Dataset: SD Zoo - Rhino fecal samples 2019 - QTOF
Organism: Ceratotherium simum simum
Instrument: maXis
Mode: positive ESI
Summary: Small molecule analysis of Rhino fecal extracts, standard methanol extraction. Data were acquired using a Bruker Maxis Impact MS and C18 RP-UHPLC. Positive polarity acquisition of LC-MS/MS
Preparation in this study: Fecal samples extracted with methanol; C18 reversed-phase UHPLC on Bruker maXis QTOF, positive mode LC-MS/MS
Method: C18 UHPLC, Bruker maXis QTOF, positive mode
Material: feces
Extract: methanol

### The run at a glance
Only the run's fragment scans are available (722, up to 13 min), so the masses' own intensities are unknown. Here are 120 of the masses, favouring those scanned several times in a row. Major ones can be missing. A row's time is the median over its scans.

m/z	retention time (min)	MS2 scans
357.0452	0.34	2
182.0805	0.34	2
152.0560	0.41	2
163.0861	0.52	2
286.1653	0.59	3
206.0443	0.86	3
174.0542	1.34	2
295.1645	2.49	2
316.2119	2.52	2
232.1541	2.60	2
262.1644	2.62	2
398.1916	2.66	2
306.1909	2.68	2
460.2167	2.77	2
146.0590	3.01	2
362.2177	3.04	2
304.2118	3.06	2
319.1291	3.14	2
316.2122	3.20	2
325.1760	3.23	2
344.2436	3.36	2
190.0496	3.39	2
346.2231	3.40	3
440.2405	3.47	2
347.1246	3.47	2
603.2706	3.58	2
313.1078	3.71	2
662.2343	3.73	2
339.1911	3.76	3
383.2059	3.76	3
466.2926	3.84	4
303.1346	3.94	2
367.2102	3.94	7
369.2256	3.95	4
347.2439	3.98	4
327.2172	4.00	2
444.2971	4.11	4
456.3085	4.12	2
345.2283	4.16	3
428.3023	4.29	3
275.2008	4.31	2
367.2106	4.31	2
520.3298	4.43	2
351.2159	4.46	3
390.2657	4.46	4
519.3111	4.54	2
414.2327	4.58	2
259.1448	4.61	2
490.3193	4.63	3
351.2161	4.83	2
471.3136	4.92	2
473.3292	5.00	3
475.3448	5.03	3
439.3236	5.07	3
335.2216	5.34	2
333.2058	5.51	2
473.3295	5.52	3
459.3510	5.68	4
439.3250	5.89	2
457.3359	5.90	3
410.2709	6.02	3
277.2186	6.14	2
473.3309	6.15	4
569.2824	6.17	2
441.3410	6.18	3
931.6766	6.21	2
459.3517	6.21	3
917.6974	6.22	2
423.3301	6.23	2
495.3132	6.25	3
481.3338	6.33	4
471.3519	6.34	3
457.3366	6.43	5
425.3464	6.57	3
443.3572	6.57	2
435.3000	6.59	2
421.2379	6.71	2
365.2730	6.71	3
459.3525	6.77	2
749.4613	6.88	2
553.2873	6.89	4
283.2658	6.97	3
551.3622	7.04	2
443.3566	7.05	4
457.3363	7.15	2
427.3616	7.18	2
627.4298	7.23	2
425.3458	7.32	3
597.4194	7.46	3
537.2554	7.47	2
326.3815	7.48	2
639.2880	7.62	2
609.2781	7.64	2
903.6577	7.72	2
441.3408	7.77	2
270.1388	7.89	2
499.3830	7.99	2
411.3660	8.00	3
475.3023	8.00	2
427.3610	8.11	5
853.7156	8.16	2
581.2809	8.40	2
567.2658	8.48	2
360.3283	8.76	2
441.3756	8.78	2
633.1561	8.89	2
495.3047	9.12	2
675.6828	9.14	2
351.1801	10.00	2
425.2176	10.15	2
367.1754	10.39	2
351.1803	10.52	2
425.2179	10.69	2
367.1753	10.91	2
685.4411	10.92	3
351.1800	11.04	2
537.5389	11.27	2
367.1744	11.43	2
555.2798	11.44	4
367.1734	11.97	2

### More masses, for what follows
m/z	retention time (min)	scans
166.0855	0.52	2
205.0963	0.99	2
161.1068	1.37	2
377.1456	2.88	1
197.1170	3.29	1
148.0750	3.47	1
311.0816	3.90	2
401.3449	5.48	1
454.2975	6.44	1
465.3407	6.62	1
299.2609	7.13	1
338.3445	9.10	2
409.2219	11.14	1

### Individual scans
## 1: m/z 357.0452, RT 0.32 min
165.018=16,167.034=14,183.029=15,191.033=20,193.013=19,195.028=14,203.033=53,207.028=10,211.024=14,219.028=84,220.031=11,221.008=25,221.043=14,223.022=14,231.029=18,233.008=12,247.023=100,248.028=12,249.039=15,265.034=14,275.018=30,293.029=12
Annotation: Precursor loses CH2O2 + H2O to 293.029. Likely Chebulic acid, O=C(O)CC(C(=O)O)C1c2c(cc(O)c(O)c2O)C(=O)OC1C(=O)O or a close isomer (C14H12O11, [M+H]+).
Candidates for C14H12O11 [M+H]+, with the chance of each: Chebulic acid, O=C(O)CC(C(=O)O)C1c2c(cc(O)c(O)c2O)C(=O)OC1C(=O)O, p=18%; O=COC1OC(=O)c2cc(O)c(O)c(O)c2C1C(CC(=O)O)C(=O)O, p=6%; O=COC(CC(=O)O)C1c2c(cc(O)c(O)c2O)C(=O)OC1C(=O)O, p=3%; none of these, p=73%

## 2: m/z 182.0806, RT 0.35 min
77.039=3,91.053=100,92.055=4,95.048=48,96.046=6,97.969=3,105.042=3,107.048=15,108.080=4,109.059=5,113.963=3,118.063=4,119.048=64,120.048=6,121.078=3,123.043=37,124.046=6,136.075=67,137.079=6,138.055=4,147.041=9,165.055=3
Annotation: Tyrosine, C9H11NO3, [M+H]+, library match (level 2). SMILES NC(Cc1ccc(O)cc1)C(=O)O. Compound class: Organic acids and derivatives / Carboxylic acids and derivatives.

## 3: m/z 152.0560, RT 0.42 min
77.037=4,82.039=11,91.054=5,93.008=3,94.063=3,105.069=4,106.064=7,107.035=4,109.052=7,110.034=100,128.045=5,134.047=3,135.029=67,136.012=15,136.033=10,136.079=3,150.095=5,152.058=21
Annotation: [M+H]+ of C5H5N5O. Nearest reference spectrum guanine, Nc1nc(=O)c2[nH]cnc2[nH]1; the fit is partial, so an isomer is as likely. Compound class: Organoheterocyclic compounds > Imidazopyrimidines.

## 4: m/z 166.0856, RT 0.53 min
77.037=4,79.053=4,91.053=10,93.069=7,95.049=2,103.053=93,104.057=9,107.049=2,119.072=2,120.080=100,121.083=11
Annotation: Phenylalanine, C9H11NO2, [M+H]+, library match (level 2). SMILES NC(Cc1ccccc1)C(=O)O. Class: Organic acids and derivatives > Carboxylic acids and derivatives.

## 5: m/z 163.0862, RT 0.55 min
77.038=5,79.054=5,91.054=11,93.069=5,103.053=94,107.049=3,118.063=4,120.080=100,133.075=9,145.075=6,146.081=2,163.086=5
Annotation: Precursor loses HNCO to 120.080. [M+H]+ of C9H10N2O, probably Aminorex, NC1=NCC(c2ccccc2)O1.
Candidates for C9H10N2O [M+H]+, with the chance of each: Aminorex, NC1=NCC(c2ccccc2)O1, p=73%; 4-phenyl-4,5-dihydro-1,3-oxazol-2-amine, NC1=NC(c2ccccc2)CO1, p=4%; none of these, p=23%

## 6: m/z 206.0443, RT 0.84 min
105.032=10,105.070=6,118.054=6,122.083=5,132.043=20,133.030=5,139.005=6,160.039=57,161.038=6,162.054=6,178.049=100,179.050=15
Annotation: [M+H]+ of C10H7NO4. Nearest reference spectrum xanthurenic acid, c1ccc2c(O)cc(C(=O)O)nc2c1O; the fit is partial, so an isomer is as likely. The spectrum does not separate it from 6-hydroxykynurenic acid (O=C(O)c1cc(=O)c2cc(O)ccc2[nH]1). Class: Quinolines and derivatives.

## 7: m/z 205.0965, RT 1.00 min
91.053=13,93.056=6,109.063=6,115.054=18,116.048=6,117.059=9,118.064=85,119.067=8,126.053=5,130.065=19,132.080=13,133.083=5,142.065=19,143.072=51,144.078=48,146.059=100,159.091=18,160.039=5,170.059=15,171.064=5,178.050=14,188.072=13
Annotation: Tryptophan, C11H12N2O2, [M+H]+, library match (level 2). SMILES NC(Cc1c[nH]c2ccccc12)C(=O)O. Compound class: Organoheterocyclic compounds / Indoles and derivatives.

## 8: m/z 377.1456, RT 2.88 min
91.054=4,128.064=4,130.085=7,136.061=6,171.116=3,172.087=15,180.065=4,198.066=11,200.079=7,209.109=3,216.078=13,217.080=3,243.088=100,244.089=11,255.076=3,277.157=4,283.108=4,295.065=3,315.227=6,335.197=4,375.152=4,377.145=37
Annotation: [M+H]+ of C17H20N4O6; best candidate, uncertain: Riboflavin, Cc1cc2nc3c(=O)[nH]c(=O)nc-3n(CC(O)C(O)C(O)CO)c2cc1C. Class: Pteridines and derivatives.
Candidates for C17H20N4O6 [M+H]+, with the chance of each: Riboflavin, Cc1cc2nc3c(=O)[nH]c(=O)nc-3n(CC(O)C(O)C(O)CO)c2cc1C, p=63%; Cc1cc2nc(-c3nnco3)c(=O)n(CC(O)C(O)C(O)CO)c2cc1C, p=11%; Cc1cc2nc3[nH]c(=O)n(CC(O)C(O)C(O)CO)c(=O)c3nc2cc1C, p=7%; Cc1cccc2c1nc1c(=O)n(C)c(=O)nc-1n2CC(O)C(O)C(O)CO, p=7%; none of these, p=12%

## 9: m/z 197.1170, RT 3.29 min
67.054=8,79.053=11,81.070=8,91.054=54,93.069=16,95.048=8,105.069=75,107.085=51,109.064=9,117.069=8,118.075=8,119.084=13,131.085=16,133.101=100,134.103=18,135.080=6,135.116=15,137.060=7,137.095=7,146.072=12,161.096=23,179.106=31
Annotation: Putatively Loliolide (C11H16O3, [M+H]+): CC1(C)CC(O)CC2(C)OC(=O)C=C12. Belongs to Organoheterocyclic compounds / Benzofurans.

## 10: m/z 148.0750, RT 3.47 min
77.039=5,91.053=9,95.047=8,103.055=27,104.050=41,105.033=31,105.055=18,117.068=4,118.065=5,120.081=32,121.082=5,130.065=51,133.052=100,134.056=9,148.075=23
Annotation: C9H9NO, seen as [M+H]+. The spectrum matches 3-methyl-2-oxindole, CC1C(=O)Nc2ccccc21 (MSI level 2). Alternative with the same formula: Cc1c(O)[nH]c2ccccc12. (Organoheterocyclic compounds / Indoles and derivatives)

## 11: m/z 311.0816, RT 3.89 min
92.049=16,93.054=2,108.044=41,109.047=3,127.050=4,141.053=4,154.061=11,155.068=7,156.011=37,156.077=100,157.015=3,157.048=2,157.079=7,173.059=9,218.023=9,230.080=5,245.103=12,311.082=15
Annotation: [M+H]+ of C12H14N4O4S, probably Sulfadimethoxine, COc1cc(NS(=O)(=O)c2ccc(N)cc2)nc(OC)n1. Class: Benzene and substituted derivatives.
Candidates for C12H14N4O4S [M+H]+, with the chance of each: Sulfadimethoxine, COc1cc(NS(=O)(=O)c2ccc(N)cc2)nc(OC)n1, p=79%; sulphamoprine, COc1cc(OC)nc(NS(=O)(=O)c2ccc(N)cc2)n1, p=9%; Sulfadoxine, COc1ncnc(NS(=O)(=O)c2ccc(N)cc2)c1OC, p=5%; none of these, p=7%

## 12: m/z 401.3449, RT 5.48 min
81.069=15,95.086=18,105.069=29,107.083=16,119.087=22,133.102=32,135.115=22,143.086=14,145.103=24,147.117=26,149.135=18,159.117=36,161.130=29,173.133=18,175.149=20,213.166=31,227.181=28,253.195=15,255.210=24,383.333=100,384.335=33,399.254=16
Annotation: Precursor loses H2O to 383.333. Likely 5beta-cholestane-3alpha,7alpha,12alpha,26-tetrol, CC(CO)CCCC(C)C1CCC2C3C(O)CC4CC(O)CCC4(C)C3CC(O)C12C or a close isomer (C27H48O4, [M+H-2H2O]+). Class: Steroids and steroid derivatives. This scan alone may not settle the call.
Candidates for C27H48O4 [M+H-2H2O]+, with the chance of each: 5beta-cholestane-3alpha,7alpha,12alpha,26-tetrol, CC(CO)CCCC(C)C1CCC2C3C(O)CC4CC(O)CCC4(C)C3CC(O)C12C, p=39%; Cholestane-3,7,12,25-tetrol, CC(CCCC(C)(C)O)C1CCC2C3C(O)CC4CC(O)CCC4(C)C3CC(O)C12C, p=3%; Cholestane-3,5,6,26-tetrol, CC(CO)CCCC(C)C1CCC2C3CC(O)C4(O)CC(O)CCC4(C)C3CCC12C, p=3%; none of these, p=55%

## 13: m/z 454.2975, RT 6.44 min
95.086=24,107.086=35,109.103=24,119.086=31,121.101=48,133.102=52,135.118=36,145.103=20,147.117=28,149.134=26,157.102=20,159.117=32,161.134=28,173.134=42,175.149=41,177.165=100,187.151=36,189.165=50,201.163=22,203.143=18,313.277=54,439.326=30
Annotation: Precursor loses C2H8NO4P to 313.277. A weak lead: LPE 16:0, C21H44NO7P, [M+H]+. This scan alone may not settle the call.

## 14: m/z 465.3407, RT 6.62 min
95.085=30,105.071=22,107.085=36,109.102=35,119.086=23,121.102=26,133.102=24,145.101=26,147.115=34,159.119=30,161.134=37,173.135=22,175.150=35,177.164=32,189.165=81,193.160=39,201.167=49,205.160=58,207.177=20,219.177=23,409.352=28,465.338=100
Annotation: [M+H]+ of C28H48O3S; best candidate, uncertain: CC(C)CCCC(C)C1CCC2C3CC=C4CC(OS(C)(=O)=O)CCC4(C)C3CCC12C.

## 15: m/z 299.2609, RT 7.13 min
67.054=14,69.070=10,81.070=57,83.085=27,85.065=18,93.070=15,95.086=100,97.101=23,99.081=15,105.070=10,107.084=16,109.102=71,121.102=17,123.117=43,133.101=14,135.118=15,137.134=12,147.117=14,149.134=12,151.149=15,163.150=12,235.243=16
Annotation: Precursor loses CH2O2 + H2O to 235.243. [M+H]+ of C18H34O3; best candidate, uncertain: 10-Oxooctadecanoic acid, CCCCCCCCC(=O)CCCCCCCCC(=O)O. Class: Fatty Acyls.
Candidates for C18H34O3 [M+H]+, with the chance of each: 10-Oxooctadecanoic acid, CCCCCCCCC(=O)CCCCCCCCC(=O)O, p=63%; none of these, p=37%

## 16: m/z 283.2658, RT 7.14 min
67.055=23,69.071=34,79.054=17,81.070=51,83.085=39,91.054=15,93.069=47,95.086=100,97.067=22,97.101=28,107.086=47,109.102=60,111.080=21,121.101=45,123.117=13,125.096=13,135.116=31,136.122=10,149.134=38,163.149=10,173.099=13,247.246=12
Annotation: Level 3: C18H34O2 | [M+H]+ | FA 18:1 or isomer. Class: fatty acid.

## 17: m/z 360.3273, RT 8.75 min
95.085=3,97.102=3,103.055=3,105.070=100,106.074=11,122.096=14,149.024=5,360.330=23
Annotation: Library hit: C16 0 N-Acyl 2-phenylethylamine; C24H41NO; [M+H]+; c1cccc(CCNC(=O)CCCCCCCCCCCCCCC)c1. Chain isomers are possible. Belongs to Lipids and lipid-like molecules / Fatty Acyls.

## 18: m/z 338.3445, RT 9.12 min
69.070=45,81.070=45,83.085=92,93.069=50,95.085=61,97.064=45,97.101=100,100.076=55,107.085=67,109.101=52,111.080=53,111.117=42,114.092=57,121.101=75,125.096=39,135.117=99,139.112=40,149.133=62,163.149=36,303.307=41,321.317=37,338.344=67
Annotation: FA 22:1 amide, C22H43NO, [M+H]+ (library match). Compound class: fatty acid amide.

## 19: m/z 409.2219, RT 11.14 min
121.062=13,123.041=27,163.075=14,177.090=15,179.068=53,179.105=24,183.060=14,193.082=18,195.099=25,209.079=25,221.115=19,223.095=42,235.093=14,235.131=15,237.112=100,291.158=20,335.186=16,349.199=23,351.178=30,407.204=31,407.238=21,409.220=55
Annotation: Precursor loses C2H4O2 to 349.199. [M+H]+ of C23H28N4O3; best candidate, uncertain: CN(c1ccc(C=CCC(NC(=O)C2CCCCC2)C(=O)O)cc1)c1ncccn1. This scan alone may not settle the call.
Candidates for C23H28N4O3 [M+H]+, with the chance of each: CN(c1ccc(C=CCC(NC(=O)C2CCCCC2)C(=O)O)cc1)c1ncccn1, p=57%; none of these, p=43%

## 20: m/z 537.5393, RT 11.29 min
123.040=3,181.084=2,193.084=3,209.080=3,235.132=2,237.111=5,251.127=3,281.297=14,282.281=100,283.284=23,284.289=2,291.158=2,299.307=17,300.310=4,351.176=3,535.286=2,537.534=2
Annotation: [M+H]+ of C34H68N2O2; a weak lead is N-[2-(hexadecanoylamino)ethyl]hexadecanamide, CCCCCCCCCCCCCCCC(=O)NCCNC(=O)CCCCCCCCCCCCCCC or something close to it. Class: Fatty Acyls.

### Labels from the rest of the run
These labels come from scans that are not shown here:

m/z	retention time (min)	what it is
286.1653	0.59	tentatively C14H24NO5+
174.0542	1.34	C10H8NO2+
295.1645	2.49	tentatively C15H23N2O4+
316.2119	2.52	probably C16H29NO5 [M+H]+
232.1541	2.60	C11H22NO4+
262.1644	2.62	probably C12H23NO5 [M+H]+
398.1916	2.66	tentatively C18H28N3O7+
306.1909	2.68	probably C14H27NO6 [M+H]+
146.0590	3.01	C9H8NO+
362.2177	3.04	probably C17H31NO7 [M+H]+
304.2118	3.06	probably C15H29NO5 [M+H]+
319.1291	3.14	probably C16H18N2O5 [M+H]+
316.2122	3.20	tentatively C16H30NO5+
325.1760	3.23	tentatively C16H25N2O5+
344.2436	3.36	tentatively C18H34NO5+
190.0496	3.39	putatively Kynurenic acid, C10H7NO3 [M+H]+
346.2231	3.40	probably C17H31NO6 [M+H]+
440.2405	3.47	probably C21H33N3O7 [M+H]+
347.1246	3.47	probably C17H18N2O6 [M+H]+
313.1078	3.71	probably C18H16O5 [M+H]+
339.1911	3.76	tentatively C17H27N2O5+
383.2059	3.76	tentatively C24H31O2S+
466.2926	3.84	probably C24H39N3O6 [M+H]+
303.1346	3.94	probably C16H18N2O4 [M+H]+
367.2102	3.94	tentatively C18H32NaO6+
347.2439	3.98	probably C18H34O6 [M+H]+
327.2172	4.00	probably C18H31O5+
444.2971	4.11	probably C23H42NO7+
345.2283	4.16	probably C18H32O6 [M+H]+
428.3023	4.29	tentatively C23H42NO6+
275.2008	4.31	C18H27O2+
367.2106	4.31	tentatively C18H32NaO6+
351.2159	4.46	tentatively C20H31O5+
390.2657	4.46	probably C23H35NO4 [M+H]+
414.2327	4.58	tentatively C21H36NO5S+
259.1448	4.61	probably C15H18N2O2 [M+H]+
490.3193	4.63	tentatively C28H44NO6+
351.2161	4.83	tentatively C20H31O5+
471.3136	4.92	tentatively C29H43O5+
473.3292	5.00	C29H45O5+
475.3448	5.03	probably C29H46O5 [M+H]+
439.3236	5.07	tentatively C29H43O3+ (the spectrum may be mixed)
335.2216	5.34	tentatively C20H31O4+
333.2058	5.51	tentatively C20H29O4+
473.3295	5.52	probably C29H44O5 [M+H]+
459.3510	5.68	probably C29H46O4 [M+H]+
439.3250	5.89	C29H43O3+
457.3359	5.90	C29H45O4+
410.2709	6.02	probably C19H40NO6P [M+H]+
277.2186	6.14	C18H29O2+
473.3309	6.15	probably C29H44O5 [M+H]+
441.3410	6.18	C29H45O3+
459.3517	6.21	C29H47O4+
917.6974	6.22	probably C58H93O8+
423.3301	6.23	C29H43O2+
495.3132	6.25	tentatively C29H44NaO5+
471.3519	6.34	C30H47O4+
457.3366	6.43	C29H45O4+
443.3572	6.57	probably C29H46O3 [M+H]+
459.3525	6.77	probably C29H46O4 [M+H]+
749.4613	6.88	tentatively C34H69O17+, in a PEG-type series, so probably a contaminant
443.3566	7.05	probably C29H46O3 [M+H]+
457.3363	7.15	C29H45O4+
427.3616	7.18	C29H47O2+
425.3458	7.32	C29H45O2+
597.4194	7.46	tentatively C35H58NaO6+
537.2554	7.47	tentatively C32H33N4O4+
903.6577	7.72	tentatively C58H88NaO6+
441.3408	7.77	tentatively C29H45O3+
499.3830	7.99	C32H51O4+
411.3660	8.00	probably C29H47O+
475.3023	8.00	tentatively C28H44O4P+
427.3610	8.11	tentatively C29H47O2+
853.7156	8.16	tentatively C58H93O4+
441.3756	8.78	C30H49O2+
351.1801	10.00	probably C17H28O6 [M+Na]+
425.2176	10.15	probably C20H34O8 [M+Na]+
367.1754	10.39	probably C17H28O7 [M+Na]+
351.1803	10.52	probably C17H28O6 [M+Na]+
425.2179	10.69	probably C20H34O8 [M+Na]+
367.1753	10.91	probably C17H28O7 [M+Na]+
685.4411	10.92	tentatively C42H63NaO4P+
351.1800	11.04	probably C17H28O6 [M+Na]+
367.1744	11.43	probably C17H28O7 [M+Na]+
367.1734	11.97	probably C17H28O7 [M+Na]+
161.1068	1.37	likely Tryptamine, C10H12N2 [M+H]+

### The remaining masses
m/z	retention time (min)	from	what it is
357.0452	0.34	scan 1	likely Chebulic acid or an isomer, C14H12O11 [M+H]+
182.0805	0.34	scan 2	putatively Tyrosine, C9H11NO3 [M+H]+
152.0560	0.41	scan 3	tentatively guanine or an isomer, C5H5N5O [M+H]+
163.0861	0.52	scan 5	likely Aminorex, C9H10N2O [M+H]+
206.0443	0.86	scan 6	tentatively xanthurenic acid or an isomer, C10H7NO4 [M+H]+
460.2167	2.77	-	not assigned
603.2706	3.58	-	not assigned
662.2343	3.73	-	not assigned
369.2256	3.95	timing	probably [M+Na]+ of the molecule that gives 347.2439 (C18H34O6)
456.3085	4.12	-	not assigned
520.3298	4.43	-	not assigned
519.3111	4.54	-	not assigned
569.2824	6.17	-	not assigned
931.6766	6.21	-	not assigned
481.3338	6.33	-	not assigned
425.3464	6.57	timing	probably [M+H-H2O]+ of the molecule that gives 443.3572 (C29H46O3)
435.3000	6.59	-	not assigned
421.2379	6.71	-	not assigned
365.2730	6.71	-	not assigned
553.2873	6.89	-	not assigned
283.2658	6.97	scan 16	tentatively FA 18:1 or an isomer, C18H34O2 [M+H]+
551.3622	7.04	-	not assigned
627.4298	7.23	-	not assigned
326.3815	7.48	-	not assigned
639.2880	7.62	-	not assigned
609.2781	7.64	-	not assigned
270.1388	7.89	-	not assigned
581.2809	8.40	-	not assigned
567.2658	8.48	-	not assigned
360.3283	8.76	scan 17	putatively C16 0 N-Acyl 2-phenylethylamine or an isomer, C24H41NO [M+H]+
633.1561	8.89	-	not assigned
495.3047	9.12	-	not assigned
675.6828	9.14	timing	probably [2M+H]+ of the molecule that gives 338.3445 (putatively FA 22:1 amide), usually a lab contaminant
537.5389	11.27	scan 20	tentatively N-[2-(hexadecanoylamino)ethyl]hexadecanamide or an isomer, C34H68N2O2 [M+H]+, usually a lab contaminant
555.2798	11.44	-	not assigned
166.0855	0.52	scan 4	putatively Phenylalanine, C9H11NO2 [M+H]+
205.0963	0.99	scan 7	putatively Tryptophan, C11H12N2O2 [M+H]+
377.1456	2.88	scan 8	tentatively Riboflavin, C17H20N4O6 [M+H]+
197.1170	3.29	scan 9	putatively Loliolide, C11H16O3 [M+H]+
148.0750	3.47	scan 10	putatively 3-methyl-2-oxindole or an isomer, C9H9NO [M+H]+
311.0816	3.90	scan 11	likely Sulfadimethoxine, C12H14N4O4S [M+H]+, often an added standard
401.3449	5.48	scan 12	likely 5beta-cholestane-3alpha,7alpha,12alpha,26-tetrol or an isomer, C27H48O4 [M+H-2H2O]+
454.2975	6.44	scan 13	tentatively LPE 16:0, C21H44NO7P [M+H]+
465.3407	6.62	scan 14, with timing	tentatively CC(C)CCCC(C)C1CCC2C3CC=C4CC(OS(C)(=O)=O)CCC4(C)C3CCC12C, C28H48O3S [M+H]+, though it may just be [M+Na]+ of the molecule that gives 443.3572 (C29H46O3)
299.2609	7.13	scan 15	tentatively 10-Oxooctadecanoic acid, C18H34O3 [M+H]+
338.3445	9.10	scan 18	putatively FA 22:1 amide, C22H43NO [M+H]+, usually a lab contaminant
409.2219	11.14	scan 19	tentatively CN(c1ccc(C=CCC(NC(=O)C2CCCCC2)C(=O)O)cc1)c1ncccn1, C23H28N4O3 [M+H]+

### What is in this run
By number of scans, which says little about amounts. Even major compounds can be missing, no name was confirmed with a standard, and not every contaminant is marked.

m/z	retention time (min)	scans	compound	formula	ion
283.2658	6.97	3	tentatively FA 18:1 or an isomer	C18H34O2	[M+H]+
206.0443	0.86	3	tentatively xanthurenic acid or an isomer	C10H7NO4	[M+H]+
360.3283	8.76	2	putatively C16 0 N-Acyl 2-phenylethylamine or an isomer	C24H41NO	[M+H]+
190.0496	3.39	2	putatively Kynurenic acid	C10H7NO3	[M+H]+
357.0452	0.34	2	likely Chebulic acid or an isomer	C14H12O11	[M+H]+
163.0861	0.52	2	likely Aminorex	C9H10N2O	[M+H]+
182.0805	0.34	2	putatively Tyrosine	C9H11NO3	[M+H]+
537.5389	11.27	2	tentatively N-[2-(hexadecanoylamino)ethyl]hexadecanamide or an isomer, usually a lab contaminant	C34H68N2O2	[M+H]+
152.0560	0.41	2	tentatively guanine or an isomer	C5H5N5O	[M+H]+
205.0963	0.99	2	putatively Tryptophan	C11H12N2O2	[M+H]+
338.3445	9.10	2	putatively FA 22:1 amide, usually a lab contaminant	C22H43NO	[M+H]+
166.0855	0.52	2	putatively Phenylalanine	C9H11NO2	[M+H]+
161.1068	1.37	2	likely Tryptamine	C10H12N2	[M+H]+
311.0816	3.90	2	likely Sulfadimethoxine, often an added standard	C12H14N4O4S	[M+H]+
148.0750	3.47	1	putatively 3-methyl-2-oxindole or an isomer	C9H9NO	[M+H]+
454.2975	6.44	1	tentatively LPE 16:0	C21H44NO7P	[M+H]+
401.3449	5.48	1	likely 5beta-cholestane-3alpha,7alpha,12alpha,26-tetrol or an isomer	C27H48O4	[M+H-2H2O]+
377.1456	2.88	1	tentatively Riboflavin	C17H20N4O6	[M+H]+
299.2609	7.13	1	tentatively 10-Oxooctadecanoic acid	C18H34O3	[M+H]+
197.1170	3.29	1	putatively Loliolide	C11H16O3	[M+H]+
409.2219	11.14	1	tentatively CN(c1ccc(C=CCC(NC(=O)C2CCCCC2)C(=O)O)cc1)c1ncccn1	C23H28N4O3	[M+H]+